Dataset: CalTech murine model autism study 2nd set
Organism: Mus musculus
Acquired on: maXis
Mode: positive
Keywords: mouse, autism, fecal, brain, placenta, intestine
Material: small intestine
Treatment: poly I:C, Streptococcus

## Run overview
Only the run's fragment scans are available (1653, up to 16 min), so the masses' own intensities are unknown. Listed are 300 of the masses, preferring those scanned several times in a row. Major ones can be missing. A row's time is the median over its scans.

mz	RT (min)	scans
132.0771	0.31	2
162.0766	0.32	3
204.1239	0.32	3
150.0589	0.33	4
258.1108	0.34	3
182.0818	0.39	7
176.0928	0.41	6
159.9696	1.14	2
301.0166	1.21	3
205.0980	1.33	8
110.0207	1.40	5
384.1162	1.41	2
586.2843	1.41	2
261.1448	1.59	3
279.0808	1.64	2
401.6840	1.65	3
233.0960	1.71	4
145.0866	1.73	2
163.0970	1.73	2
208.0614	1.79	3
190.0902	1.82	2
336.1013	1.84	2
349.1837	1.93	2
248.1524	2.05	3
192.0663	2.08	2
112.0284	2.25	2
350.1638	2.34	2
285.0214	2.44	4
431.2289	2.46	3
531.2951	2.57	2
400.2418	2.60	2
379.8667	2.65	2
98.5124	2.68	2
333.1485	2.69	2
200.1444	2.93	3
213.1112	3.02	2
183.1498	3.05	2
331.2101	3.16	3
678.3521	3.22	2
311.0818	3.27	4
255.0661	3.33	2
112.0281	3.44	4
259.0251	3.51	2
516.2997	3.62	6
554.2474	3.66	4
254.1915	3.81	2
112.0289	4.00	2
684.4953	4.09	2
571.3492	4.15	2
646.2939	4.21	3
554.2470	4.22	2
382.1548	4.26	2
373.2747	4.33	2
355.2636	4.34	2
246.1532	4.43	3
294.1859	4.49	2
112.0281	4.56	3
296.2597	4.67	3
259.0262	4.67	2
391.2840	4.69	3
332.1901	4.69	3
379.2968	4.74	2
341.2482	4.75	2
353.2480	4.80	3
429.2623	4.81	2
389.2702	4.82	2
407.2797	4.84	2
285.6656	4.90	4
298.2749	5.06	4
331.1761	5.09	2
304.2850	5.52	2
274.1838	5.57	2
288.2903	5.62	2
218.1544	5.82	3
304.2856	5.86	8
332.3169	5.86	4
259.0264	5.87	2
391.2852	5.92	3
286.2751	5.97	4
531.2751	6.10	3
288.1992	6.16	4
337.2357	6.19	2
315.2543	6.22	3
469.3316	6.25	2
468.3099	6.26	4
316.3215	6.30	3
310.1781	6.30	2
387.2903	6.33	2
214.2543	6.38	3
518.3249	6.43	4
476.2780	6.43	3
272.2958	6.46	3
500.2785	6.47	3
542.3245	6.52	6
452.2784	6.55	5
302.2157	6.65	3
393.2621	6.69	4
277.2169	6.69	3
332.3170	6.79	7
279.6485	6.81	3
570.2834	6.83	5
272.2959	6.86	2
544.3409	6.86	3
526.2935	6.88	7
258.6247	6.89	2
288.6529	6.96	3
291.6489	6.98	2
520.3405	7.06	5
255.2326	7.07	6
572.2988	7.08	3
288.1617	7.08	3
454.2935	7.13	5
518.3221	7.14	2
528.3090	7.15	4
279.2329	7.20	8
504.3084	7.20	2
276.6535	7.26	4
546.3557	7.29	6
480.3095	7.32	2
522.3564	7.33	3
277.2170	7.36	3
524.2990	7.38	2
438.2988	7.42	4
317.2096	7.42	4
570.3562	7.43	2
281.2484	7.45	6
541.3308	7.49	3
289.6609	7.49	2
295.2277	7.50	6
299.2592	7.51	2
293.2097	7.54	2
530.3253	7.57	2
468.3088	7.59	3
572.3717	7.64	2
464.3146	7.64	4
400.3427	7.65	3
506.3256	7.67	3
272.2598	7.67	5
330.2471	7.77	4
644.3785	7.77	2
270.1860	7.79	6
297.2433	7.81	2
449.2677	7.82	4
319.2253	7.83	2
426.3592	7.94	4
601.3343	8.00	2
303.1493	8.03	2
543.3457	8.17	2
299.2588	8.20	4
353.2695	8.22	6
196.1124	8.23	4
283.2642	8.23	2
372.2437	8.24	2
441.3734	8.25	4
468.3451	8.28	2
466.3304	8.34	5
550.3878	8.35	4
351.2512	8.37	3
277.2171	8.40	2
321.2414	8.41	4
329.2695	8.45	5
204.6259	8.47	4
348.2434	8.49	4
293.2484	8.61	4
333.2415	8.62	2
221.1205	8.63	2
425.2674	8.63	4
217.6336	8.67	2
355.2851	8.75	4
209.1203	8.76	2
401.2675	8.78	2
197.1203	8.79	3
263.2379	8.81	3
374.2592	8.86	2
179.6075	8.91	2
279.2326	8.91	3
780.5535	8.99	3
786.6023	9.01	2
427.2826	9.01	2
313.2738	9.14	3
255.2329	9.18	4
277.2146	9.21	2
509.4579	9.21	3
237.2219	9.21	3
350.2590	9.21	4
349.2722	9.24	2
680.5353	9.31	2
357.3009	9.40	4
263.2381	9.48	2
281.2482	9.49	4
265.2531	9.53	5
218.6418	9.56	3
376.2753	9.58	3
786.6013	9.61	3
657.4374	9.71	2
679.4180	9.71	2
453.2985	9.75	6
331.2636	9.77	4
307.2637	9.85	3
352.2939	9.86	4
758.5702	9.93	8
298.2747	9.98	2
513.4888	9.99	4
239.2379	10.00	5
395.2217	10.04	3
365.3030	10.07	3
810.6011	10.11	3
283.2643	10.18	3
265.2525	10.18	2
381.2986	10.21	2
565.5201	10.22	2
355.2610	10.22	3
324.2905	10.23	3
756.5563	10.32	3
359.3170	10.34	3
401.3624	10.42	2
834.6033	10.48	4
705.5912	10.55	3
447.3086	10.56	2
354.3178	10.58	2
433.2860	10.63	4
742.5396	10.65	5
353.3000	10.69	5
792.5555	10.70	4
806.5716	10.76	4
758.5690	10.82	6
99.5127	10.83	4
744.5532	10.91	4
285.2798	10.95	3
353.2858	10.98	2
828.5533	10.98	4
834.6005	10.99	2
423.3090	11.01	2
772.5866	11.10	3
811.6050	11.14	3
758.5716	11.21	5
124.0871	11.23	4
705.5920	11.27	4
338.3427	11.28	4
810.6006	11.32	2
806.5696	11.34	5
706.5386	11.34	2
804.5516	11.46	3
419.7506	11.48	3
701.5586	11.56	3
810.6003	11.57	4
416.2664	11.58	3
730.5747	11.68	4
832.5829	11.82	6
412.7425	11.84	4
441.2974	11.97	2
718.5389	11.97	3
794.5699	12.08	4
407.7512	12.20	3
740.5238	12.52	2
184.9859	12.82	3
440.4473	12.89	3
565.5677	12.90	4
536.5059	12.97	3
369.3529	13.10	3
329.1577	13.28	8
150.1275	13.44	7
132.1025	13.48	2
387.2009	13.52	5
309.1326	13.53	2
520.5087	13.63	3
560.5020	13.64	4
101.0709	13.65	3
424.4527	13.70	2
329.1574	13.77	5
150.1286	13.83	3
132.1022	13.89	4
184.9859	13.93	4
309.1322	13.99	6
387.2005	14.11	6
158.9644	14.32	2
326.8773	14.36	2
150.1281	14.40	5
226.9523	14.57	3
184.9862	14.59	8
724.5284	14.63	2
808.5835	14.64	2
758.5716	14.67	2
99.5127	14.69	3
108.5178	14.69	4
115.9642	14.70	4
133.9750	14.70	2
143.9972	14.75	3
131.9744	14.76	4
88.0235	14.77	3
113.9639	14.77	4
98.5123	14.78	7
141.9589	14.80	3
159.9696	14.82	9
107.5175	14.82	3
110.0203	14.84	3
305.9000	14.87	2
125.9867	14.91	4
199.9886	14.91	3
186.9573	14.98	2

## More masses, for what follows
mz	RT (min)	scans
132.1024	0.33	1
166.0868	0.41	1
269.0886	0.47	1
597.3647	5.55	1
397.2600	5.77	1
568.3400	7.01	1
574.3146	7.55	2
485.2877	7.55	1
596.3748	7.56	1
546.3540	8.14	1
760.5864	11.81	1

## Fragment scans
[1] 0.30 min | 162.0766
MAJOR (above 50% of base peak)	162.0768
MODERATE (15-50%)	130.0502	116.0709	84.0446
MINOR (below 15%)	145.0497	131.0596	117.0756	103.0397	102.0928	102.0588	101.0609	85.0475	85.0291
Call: Putatively Glutamic acid gamma methyl ester (C6H11NO4, [M+H]+): COC(=O)CCC(N)C(=O)O.
Fragment ions: m/z 84.0446 C4H6NO+ (C2H6O3 lost); m/z 85.0291 C4H5O2+ (C2H7NO2 lost); m/z 103.0397 C4H7O3+ (C2H5NO lost); m/z 116.0709 C5H10NO2+ (CH2O2 lost); m/z 130.0502 C5H8NO3+ (CH4O lost); m/z 145.0497 C6H9O4+ (NH3 lost); m/z 162.0768 C6H12NO4+ (precursor)

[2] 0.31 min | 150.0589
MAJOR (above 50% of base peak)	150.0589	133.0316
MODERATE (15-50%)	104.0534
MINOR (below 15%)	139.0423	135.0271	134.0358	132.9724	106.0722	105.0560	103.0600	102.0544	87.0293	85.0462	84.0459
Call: Likely Methionine, CSCCC(N)C(=O)O (C5H11NO2S, [M+H]+). Class: Carboxylic acids and derivatives. This scan alone may not settle the call.
Fragment ions: m/z 102.0544 C4H8NO2+ (CH4S lost); m/z 104.0534 C4H10NS+ (CH2O2 lost); m/z 133.0316 C5H9O2S+ (NH3 lost); m/z 150.0589 C5H12NO2S+ (precursor)
Chance of each structure for C5H11NO2S [M+H]+: Methionine, CSCCC(N)C(=O)O 0.85; none of these 0.15

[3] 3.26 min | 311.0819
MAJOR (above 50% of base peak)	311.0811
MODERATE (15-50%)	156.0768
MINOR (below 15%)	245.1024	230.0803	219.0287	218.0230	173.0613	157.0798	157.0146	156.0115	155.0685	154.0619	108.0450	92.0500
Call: Sulfadimethoxine, C12H14N4O4S, [M+H]+, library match (level 2). SMILES COc1cc(NS(=O)(=O)c2ccc(N)cc2)nc(OC)n1 Alternative with the same formula: Sulfadoxine (COc1ncnc(NS(=O)(=O)c2ccc(N)cc2)c1OC). Class: Benzenoids / Benzene and substituted derivatives.
Fragment ions: m/z 92.0500 C6H6N+; m/z 108.0450 C6H6NO+; m/z 154.0619 C6H8N3O2+; m/z 156.0115 C6H6NO2S+; m/z 156.0768 C6H10N3O2+; m/z 218.0230 C6H8N3O4S+ (C6H7N lost); m/z 311.0811 C12H15N4O4S+ (precursor)

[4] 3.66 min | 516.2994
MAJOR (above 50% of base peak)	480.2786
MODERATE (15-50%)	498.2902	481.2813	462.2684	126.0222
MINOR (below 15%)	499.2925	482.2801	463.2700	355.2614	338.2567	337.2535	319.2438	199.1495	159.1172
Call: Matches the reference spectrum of taurohyocholic acid. Formula C26H45NO7S, ion [M+H]+, structure C12CC(O)CCC1(C)C1CCC3(C)C(C(C)CCC(=O)NCCS(=O)(=O)O)CCC3C1C(O)C2O. Belongs to Lipids and lipid-like molecules > Steroids and steroid derivatives.
Fragment ions: m/z 126.0222 C2H8NO3S+; m/z 319.2438 C24H31+; m/z 337.2535 C24H33O+; m/z 462.2684 C26H40NO4S+ (3 H2O lost); m/z 480.2786 C26H42NO5S+ (2 H2O lost); m/z 498.2902 C26H44NO6S+ (H2O lost)

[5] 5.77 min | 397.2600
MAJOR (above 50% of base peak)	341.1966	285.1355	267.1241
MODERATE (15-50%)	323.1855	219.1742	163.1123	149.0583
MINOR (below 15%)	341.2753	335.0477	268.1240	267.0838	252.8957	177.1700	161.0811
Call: [M+H]+ of C22H36O6; a weak lead is CC(C)(C)c1cc(CCC(=O)OCC(CO)(CO)CO)cc(C(C)(C)C)c1O or something close to it. Class: Fatty Acyls.
Fragment ions: m/z 161.0811 C7H13O4+; m/z 163.1123 C11H15O+; m/z 219.1742 C15H23O+; m/z 267.1241 C14H19O5+; m/z 285.1355 C14H21O6+; m/z 323.1855 C18H27O5+ (C4H10O lost); m/z 341.1966 C18H29O6+ (C4H8 lost)
Chance of each structure for C22H36O6 [M+H]+: CC(C)(C)c1cc(CCC(=O)OCC(CO)(CO)CO)cc(C(C)(C)C)c1O 0.42; none of these 0.58

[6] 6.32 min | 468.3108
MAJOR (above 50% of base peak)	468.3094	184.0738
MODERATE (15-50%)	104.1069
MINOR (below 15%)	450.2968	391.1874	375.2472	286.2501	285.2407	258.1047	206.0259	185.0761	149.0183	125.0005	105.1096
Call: Fragments are those of a lysophosphatidylcholine. Mass fits LPC 14:0, C22H46NO7P, as [M+H]+.
Fragment ions: m/z 104.1069 C5H14NO+; m/z 125.0005 C2H6O4P+; m/z 184.0738 C5H15NO4P+; m/z 468.3094 C22H47NO7P+ (precursor)

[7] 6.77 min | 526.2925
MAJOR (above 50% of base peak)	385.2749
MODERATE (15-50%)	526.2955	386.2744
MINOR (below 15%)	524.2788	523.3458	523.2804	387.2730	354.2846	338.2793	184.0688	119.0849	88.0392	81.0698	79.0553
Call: Fragments are those of a lysophosphatidylethanolamine. Mass fits LPE 22:6, C27H44NO7P, as [M+H]+.
Fragment ions: m/z 79.0553 C6H7+; m/z 81.0698 C6H9+; m/z 385.2749 C25H37O3+; m/z 526.2955 C27H45NO7P+ (precursor)

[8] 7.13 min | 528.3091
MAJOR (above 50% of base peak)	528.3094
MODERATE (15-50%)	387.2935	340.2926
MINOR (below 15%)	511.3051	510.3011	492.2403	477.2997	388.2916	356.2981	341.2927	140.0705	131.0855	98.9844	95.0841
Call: LPE 22:5, C27H46NO7P, [M+H]+; lysophosphatidylethanolamine by its class-specific fragments.
Fragment ions: m/z 98.9844 H4O4P+; m/z 131.0855 C10H11+; m/z 140.0705 C7H10NO2+; m/z 510.3011 C27H45NO6P+ (H2O lost); m/z 528.3094 C27H47NO7P+ (precursor)

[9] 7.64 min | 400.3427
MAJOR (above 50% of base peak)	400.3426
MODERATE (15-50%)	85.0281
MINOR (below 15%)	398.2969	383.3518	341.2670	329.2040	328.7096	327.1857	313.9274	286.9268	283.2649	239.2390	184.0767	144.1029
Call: CAR 16:0, C23H45NO4, [M+H]+; acylcarnitine by its class-specific fragments. Branching and the place of the chain on the backbone are not determined.
Fragment ions: m/z 85.0281 C4H5O2+; m/z 144.1029 C7H14NO2+; m/z 239.2390 C16H31O+; m/z 283.2649 C18H35O2+; m/z 400.3426 C23H46NO4+ (precursor)

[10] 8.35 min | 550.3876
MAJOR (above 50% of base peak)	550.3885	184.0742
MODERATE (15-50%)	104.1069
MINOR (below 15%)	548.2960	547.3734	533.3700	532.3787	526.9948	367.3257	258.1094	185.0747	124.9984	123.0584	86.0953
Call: Lipid: LPC 20:1 (C28H56NO7P, [M+H]+).
Fragment ions: m/z 104.1069 C5H14NO+; m/z 184.0742 C5H15NO4P+; m/z 532.3787 C28H55NO6P+ (H2O lost); m/z 550.3885 C28H57NO7P+ (precursor)

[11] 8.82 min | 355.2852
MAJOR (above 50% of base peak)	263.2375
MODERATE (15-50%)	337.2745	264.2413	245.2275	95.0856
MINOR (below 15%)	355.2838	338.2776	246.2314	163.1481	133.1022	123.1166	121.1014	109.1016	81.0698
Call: [M+H]+ of MG 18:2, C21H38O4; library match, given at the level the spectrum supports. Class: monoacylglycerol.
Fragment ions: m/z 81.0698 C6H9+; m/z 95.0856 C7H11+; m/z 109.1016 C8H13+; m/z 121.1014 C9H13+; m/z 123.1166 C9H15+; m/z 133.1022 C10H13+; m/z 163.1481 C12H19+; m/z 245.2275 C18H29+; m/z 263.2375 C18H31O+ (C3H8O3 lost); m/z 337.2745 C21H37O3+ (H2O lost); m/z 355.2838 C21H39O4+ (precursor)

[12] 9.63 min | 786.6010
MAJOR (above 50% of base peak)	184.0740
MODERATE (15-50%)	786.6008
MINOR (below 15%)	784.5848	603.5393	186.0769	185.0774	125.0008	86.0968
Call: PC 36:2, C44H84NO8P, [M+H]+; phosphatidylcholine by its class-specific fragments.
Fragment ions: m/z 184.0740 C5H15NO4P+; m/z 786.6008 C44H85NO8P+ (precursor)

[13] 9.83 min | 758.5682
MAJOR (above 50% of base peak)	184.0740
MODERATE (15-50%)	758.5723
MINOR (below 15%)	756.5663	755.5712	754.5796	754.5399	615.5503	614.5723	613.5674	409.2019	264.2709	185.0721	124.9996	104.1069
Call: PC 34:2, C42H80NO8P, [M+H]+; phosphatidylcholine by its class-specific fragments.
Fragment ions: m/z 184.0740 C5H15NO4P+; m/z 758.5723 C42H81NO8P+ (precursor)

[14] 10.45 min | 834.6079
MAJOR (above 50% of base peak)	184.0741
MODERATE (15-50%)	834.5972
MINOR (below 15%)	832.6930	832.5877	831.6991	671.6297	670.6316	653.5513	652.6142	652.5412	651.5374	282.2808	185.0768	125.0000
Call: [M+H]+ of PC 40:6, C48H84NO8P.
Fragment ions: m/z 184.0741 C5H15NO4P+; m/z 834.5972 C48H85NO8P+ (precursor)

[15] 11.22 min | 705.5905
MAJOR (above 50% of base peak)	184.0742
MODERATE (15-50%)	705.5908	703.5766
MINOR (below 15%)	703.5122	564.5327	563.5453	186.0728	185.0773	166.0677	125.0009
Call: Level 3: SM 34:0;O2 | C39H81N2O6P | [M+H]+.
Fragment ions: m/z 125.0009 C2H6O4P+; m/z 184.0742 C5H15NO4P+; m/z 705.5908 C39H82N2O6P+ (precursor)

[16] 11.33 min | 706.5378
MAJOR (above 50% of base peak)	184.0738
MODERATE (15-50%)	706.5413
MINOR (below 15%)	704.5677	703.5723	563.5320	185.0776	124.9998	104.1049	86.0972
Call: Fragments are those of a phosphatidylcholine. Mass fits PC 30:0, C38H76NO8P, as [M+H]+.
Fragment ions: m/z 124.9998 C2H6O4P+; m/z 184.0738 C5H15NO4P+; m/z 706.5413 C38H77NO8P+ (precursor)

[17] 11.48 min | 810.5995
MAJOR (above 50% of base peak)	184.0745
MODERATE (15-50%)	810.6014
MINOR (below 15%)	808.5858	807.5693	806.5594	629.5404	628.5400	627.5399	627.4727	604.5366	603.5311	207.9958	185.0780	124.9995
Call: [M+H]+ of PC 38:4, C46H84NO8P (rule-based lipid annotation).
Fragment ions: m/z 184.0745 C5H15NO4P+; m/z 810.6014 C46H85NO8P+ (precursor)

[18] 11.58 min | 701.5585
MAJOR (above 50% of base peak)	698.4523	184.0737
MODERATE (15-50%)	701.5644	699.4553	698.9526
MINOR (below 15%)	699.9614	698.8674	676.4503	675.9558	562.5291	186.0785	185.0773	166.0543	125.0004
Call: Level 3: SM 34:2;O2 | C39H77N2O6P | [M+H]+.
Fragment ions: m/z 125.0004 C2H6O4P+; m/z 184.0737 C5H15NO4P+; m/z 701.5644 C39H78N2O6P+ (precursor)

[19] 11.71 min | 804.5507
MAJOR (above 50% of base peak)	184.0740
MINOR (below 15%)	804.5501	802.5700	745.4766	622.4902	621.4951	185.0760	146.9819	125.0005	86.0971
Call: [M+H]+ of PC 38:7, C46H78NO8P.
Fragment ions: m/z 184.0740 C5H15NO4P+; m/z 804.5501 C46H79NO8P+ (precursor)

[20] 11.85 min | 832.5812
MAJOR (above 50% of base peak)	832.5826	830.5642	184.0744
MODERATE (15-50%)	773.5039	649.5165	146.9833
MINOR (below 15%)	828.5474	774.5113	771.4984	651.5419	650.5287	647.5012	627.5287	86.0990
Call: Likely the lipid PC 40:7 (C48H82NO8P, [M+H]+). This scan alone may not settle the call.
Fragment ions: m/z 184.0744 C5H15NO4P+; m/z 647.5012 C36H72O7P+; m/z 774.5113 C44H73NO8P+ (C4H10 lost); m/z 832.5826 C48H83NO8P+ (precursor)

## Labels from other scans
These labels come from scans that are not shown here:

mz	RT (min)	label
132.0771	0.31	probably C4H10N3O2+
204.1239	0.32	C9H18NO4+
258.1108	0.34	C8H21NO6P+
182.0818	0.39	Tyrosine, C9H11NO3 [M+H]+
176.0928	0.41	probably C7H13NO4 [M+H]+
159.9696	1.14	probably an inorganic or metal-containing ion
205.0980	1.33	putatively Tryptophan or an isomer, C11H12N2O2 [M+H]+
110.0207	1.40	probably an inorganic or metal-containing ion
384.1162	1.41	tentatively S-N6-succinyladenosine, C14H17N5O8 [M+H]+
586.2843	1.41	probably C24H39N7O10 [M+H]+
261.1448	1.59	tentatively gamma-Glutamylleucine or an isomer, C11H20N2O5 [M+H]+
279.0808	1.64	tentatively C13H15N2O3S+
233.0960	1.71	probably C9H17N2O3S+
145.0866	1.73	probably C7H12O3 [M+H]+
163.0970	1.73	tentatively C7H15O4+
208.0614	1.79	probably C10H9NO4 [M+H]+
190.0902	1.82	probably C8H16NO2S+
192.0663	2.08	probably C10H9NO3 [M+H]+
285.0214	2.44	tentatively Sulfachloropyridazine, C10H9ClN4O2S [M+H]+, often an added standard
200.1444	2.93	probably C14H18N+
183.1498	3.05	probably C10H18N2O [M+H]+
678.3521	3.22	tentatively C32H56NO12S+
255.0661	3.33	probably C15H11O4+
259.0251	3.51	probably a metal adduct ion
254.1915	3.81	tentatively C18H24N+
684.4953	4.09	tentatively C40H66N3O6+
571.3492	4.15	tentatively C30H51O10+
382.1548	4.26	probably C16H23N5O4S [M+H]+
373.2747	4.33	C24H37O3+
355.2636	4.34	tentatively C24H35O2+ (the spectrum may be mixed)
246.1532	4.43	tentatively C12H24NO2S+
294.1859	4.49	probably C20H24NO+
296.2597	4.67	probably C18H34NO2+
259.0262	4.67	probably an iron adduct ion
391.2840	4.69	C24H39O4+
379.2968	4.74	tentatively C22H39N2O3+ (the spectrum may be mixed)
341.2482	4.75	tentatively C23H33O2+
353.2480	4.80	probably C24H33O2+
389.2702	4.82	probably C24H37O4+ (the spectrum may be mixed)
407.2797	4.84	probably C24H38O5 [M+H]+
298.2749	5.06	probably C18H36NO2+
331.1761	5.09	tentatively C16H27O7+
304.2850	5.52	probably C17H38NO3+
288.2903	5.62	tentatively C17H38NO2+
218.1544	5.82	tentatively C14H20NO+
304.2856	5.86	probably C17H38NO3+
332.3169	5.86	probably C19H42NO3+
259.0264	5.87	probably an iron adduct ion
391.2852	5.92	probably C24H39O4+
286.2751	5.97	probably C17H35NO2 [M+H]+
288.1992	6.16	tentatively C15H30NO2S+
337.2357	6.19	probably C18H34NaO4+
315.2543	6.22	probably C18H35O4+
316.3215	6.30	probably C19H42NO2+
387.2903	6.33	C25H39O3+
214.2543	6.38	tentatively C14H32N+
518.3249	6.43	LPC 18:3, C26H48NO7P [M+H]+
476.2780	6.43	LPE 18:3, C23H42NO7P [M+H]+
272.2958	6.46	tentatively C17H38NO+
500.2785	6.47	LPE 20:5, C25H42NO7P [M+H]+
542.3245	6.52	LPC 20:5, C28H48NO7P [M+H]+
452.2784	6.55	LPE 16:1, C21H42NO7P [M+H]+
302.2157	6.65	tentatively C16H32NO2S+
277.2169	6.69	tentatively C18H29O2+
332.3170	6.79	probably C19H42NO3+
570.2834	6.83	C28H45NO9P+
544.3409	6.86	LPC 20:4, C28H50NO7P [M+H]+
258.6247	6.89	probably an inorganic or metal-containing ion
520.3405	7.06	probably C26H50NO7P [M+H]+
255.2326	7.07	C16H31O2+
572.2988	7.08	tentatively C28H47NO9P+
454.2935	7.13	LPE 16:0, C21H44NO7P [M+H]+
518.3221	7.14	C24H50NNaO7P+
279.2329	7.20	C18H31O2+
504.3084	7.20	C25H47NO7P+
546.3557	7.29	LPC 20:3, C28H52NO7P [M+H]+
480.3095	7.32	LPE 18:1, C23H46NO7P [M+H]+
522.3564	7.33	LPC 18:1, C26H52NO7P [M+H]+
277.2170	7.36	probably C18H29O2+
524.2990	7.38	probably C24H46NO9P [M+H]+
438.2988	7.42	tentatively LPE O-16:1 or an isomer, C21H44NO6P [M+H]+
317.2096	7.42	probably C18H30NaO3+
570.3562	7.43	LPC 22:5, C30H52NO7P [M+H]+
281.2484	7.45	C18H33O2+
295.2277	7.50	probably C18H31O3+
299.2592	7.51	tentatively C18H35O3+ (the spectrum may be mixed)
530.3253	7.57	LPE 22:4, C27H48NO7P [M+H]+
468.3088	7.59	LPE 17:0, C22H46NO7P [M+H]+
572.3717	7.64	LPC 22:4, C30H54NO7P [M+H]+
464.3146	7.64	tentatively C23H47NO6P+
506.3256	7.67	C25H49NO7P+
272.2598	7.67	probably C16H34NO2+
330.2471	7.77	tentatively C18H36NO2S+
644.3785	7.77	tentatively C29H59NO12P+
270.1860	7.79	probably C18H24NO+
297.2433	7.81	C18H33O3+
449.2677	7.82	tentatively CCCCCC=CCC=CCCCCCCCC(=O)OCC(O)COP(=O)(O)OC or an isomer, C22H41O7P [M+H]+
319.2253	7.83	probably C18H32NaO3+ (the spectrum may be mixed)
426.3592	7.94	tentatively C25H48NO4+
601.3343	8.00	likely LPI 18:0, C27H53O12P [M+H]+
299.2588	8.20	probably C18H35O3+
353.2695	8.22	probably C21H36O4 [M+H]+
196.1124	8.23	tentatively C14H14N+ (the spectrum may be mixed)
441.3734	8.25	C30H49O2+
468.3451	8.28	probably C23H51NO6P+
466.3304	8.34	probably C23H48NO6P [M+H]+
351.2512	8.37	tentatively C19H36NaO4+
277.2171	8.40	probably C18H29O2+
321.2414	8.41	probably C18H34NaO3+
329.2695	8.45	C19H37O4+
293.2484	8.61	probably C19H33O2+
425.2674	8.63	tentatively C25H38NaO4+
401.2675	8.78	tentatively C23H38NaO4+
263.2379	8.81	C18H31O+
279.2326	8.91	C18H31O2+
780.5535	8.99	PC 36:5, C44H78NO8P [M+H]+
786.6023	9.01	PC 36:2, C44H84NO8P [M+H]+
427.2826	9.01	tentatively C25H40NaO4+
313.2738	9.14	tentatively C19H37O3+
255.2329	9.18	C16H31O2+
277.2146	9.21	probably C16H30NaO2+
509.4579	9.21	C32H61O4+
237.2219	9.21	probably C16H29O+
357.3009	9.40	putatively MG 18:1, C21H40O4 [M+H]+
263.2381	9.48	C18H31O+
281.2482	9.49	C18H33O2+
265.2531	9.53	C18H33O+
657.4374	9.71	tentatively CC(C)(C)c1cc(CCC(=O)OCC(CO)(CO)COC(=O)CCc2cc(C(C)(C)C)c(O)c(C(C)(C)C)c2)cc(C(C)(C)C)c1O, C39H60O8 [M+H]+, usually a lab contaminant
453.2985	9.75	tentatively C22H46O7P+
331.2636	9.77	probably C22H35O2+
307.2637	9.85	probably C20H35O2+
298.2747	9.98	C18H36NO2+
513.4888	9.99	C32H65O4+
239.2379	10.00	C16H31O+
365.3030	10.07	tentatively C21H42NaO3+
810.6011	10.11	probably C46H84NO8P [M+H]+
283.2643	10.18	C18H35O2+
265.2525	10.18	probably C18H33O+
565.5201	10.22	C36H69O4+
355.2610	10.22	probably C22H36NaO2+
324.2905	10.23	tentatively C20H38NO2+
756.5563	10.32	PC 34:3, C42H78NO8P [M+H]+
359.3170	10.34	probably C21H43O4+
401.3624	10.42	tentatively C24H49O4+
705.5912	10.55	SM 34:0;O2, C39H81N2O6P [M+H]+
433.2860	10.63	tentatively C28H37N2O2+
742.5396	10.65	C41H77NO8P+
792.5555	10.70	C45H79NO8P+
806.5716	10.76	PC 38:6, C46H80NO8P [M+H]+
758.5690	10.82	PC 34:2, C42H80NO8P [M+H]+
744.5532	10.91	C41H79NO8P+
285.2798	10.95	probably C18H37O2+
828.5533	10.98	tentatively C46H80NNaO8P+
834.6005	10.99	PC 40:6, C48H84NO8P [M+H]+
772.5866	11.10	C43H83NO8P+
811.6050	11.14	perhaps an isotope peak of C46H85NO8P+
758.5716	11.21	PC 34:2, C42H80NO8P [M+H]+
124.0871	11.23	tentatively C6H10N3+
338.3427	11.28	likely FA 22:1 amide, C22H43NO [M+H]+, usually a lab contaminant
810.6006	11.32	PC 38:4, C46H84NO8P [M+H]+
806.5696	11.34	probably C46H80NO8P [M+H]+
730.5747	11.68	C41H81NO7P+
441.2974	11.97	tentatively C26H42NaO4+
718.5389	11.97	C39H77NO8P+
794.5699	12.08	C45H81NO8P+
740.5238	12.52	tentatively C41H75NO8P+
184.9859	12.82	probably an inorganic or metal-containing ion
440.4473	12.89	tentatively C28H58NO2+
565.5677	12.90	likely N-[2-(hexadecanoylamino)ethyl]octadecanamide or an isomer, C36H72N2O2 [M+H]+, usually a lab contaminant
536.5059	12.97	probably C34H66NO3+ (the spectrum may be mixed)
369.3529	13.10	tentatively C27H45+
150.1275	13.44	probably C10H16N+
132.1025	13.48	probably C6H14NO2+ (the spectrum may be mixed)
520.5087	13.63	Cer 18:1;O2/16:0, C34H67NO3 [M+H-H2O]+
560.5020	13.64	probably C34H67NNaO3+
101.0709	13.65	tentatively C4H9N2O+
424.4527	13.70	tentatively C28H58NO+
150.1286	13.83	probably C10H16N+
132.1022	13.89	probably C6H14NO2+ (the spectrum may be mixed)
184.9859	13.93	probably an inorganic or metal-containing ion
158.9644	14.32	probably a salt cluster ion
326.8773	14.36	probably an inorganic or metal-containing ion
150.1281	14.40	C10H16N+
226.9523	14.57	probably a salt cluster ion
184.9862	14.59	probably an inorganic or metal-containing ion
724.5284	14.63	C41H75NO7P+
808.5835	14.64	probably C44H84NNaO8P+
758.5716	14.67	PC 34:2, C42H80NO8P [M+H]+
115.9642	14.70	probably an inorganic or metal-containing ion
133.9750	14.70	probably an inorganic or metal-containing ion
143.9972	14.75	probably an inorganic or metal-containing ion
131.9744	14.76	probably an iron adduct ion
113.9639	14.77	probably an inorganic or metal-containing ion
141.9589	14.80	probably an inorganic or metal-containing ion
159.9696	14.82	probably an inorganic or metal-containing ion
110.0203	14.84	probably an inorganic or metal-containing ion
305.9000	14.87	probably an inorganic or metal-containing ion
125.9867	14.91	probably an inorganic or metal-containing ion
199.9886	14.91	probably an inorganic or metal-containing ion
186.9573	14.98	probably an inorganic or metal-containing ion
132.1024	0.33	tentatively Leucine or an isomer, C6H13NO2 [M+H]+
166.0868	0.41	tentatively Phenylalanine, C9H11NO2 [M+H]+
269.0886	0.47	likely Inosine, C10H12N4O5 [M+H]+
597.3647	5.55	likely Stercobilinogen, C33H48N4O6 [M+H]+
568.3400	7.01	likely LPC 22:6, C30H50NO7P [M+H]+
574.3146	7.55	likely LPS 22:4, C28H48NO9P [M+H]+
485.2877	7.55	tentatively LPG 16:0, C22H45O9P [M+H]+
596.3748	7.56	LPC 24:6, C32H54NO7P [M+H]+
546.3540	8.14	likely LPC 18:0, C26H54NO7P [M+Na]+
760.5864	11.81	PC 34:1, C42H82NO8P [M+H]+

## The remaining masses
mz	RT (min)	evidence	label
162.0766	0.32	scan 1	putatively Glutamic acid gamma methyl ester, C6H11NO4 [M+H]+
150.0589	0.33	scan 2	likely Methionine, C5H11NO2S [M+H]+
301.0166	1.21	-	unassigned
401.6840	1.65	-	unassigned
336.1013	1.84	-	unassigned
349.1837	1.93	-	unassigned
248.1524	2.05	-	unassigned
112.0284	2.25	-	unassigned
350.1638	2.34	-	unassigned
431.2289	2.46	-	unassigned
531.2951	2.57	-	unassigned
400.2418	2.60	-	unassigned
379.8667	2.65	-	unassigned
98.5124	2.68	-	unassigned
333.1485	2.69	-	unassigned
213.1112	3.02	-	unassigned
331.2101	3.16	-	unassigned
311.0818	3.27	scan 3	putatively Sulfadimethoxine or an isomer, C12H14N4O4S [M+H]+, often an added standard
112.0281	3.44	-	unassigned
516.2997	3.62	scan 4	putatively taurohyocholic acid, C26H45NO7S [M+H]+
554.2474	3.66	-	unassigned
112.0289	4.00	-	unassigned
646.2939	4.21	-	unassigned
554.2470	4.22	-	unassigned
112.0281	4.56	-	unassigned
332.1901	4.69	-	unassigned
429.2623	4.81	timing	probably [M+Na]+ of the molecule that gives 407.2797 (C24H38O5)
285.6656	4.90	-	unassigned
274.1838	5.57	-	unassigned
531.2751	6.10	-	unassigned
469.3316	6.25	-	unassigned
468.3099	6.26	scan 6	LPC 14:0, C22H46NO7P [M+H]+
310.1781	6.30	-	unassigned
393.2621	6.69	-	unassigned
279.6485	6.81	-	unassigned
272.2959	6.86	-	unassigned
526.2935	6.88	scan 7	LPE 22:6, C27H44NO7P [M+H]+
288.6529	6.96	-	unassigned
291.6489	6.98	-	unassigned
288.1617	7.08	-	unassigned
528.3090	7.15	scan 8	LPE 22:5, C27H46NO7P [M+H]+
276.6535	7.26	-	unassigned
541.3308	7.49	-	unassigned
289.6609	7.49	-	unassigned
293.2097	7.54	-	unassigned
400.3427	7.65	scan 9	CAR 16:0, C23H45NO4 [M+H]+
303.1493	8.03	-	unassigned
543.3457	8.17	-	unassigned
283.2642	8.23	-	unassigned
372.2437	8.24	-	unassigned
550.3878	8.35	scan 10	LPC 20:1, C28H56NO7P [M+H]+
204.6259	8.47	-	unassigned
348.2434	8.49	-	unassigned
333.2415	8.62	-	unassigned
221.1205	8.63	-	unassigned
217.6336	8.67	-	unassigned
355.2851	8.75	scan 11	putatively MG 18:2, C21H38O4 [M+H]+
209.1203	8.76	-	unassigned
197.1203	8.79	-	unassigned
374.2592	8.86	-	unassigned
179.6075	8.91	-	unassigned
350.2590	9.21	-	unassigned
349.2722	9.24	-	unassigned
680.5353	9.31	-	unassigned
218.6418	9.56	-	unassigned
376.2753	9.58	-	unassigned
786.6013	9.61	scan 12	PC 36:2, C44H84NO8P [M+H]+
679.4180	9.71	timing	probably [M+Na]+ of the molecule that gives 657.4374 (C39H60O8), usually a lab contaminant
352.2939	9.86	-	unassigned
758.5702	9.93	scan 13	PC 34:2, C42H80NO8P [M+H]+
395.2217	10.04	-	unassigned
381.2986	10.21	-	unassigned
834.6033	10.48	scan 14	PC 40:6, C48H84NO8P [M+H]+
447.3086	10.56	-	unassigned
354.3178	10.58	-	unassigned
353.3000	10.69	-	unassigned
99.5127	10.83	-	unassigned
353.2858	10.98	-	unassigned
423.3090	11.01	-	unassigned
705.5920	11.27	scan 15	SM 34:0;O2, C39H81N2O6P [M+H]+
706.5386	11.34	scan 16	PC 30:0, C38H76NO8P [M+H]+
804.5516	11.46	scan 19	PC 38:7, C46H78NO8P [M+H]+
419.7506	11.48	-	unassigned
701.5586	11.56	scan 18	SM 34:2;O2, C39H77N2O6P [M+H]+
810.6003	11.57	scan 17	PC 38:4, C46H84NO8P [M+H]+
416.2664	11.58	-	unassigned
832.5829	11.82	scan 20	likely PC 40:7, C48H82NO8P [M+H]+
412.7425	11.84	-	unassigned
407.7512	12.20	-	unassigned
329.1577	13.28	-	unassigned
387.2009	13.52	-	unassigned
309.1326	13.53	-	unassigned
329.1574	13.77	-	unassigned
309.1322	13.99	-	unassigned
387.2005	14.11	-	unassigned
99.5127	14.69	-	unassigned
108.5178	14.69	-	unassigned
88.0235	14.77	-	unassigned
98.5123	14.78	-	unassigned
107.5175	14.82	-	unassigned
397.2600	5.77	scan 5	tentatively CC(C)(C)c1cc(CCC(=O)OCC(CO)(CO)CO)cc(C(C)(C)C)c1O or an isomer, C22H36O6 [M+H]+, usually a lab contaminant

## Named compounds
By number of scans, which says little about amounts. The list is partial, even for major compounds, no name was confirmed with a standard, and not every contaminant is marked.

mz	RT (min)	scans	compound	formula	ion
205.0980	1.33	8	putatively Tryptophan or an isomer	C11H12N2O2	[M+H]+
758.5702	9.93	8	PC 34:2	C42H80NO8P	[M+H]+
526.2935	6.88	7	LPE 22:6	C27H44NO7P	[M+H]+
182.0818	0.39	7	Tyrosine	C9H11NO3	[M+H]+
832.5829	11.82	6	likely PC 40:7	C48H82NO8P	[M+H]+
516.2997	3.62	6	putatively taurohyocholic acid	C26H45NO7S	[M+H]+
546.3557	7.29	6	LPC 20:3	C28H52NO7P	[M+H]+
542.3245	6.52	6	LPC 20:5	C28H48NO7P	[M+H]+
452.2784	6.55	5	LPE 16:1	C21H42NO7P	[M+H]+
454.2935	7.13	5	LPE 16:0	C21H44NO7P	[M+H]+
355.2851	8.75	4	putatively MG 18:2	C21H38O4	[M+H]+
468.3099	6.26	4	LPC 14:0	C22H46NO7P	[M+H]+
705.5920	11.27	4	SM 34:0;O2	C39H81N2O6P	[M+H]+
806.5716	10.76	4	PC 38:6	C46H80NO8P	[M+H]+
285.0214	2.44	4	tentatively Sulfachloropyridazine, often an added standard	C10H9ClN4O2S	[M+H]+
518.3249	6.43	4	LPC 18:3	C26H48NO7P	[M+H]+
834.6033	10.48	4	PC 40:6	C48H84NO8P	[M+H]+
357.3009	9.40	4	putatively MG 18:1	C21H40O4	[M+H]+
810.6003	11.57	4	PC 38:4	C46H84NO8P	[M+H]+
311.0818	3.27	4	putatively Sulfadimethoxine or an isomer, often an added standard	C12H14N4O4S	[M+H]+
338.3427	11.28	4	likely FA 22:1 amide, usually a lab contaminant	C22H43NO	[M+H]+
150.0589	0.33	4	likely Methionine	C5H11NO2S	[M+H]+
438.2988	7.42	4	tentatively LPE O-16:1 or an isomer	C21H44NO6P	[M+H]+
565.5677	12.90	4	likely N-[2-(hexadecanoylamino)ethyl]octadecanamide or an isomer, usually a lab contaminant	C36H72N2O2	[M+H]+
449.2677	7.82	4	tentatively CCCCCC=CCC=CCCCCCCCC(=O)OCC(O)COP(=O)(O)OC or an isomer	C22H41O7P	[M+H]+
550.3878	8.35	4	LPC 20:1	C28H56NO7P	[M+H]+
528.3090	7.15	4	LPE 22:5	C27H46NO7P	[M+H]+
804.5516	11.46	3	PC 38:7	C46H78NO8P	[M+H]+
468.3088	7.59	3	LPE 17:0	C22H46NO7P	[M+H]+
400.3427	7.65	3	CAR 16:0	C23H45NO4	[M+H]+
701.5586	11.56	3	SM 34:2;O2	C39H77N2O6P	[M+H]+
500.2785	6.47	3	LPE 20:5	C25H42NO7P	[M+H]+
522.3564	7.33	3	LPC 18:1	C26H52NO7P	[M+H]+
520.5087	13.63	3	Cer 18:1;O2/16:0	C34H67NO3	[M+H-H2O]+
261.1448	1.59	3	tentatively gamma-Glutamylleucine or an isomer	C11H20N2O5	[M+H]+
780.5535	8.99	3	PC 36:5	C44H78NO8P	[M+H]+
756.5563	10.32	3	PC 34:3	C42H78NO8P	[M+H]+
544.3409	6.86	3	LPC 20:4	C28H50NO7P	[M+H]+
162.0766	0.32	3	putatively Glutamic acid gamma methyl ester	C6H11NO4	[M+H]+
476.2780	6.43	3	LPE 18:3	C23H42NO7P	[M+H]+
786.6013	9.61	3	PC 36:2	C44H84NO8P	[M+H]+
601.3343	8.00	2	likely LPI 18:0	C27H53O12P	[M+H]+
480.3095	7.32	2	LPE 18:1	C23H46NO7P	[M+H]+
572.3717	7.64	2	LPC 22:4	C30H54NO7P	[M+H]+
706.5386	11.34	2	PC 30:0	C38H76NO8P	[M+H]+
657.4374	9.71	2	tentatively CC(C)(C)c1cc(CCC(=O)OCC(CO)(CO)COC(=O)CCc2cc(C(C)(C)C)c(O)c(C(C)(C)C)c2)cc(C(C)(C)C)c1O, usually a lab contaminant	C39H60O8	[M+H]+
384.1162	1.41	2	tentatively S-N6-succinyladenosine	C14H17N5O8	[M+H]+
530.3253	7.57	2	LPE 22:4	C27H48NO7P	[M+H]+
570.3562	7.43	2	LPC 22:5	C30H52NO7P	[M+H]+
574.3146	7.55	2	likely LPS 22:4	C28H48NO9P	[M+H]+
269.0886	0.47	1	likely Inosine	C10H12N4O5	[M+H]+
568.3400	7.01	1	likely LPC 22:6	C30H50NO7P	[M+H]+
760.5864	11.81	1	PC 34:1	C42H82NO8P	[M+H]+
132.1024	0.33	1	tentatively Leucine or an isomer	C6H13NO2	[M+H]+
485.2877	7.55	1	tentatively LPG 16:0	C22H45O9P	[M+H]+
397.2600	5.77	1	tentatively CC(C)(C)c1cc(CCC(=O)OCC(CO)(CO)CO)cc(C(C)(C)C)c1O or an isomer, usually a lab contaminant	C22H36O6	[M+H]+
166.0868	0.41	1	tentatively Phenylalanine	C9H11NO2	[M+H]+
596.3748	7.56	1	LPC 24:6	C32H54NO7P	[M+H]+
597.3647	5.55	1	likely Stercobilinogen	C33H48N4O6	[M+H]+
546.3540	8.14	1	likely LPC 18:0	C26H54NO7P	[M+Na]+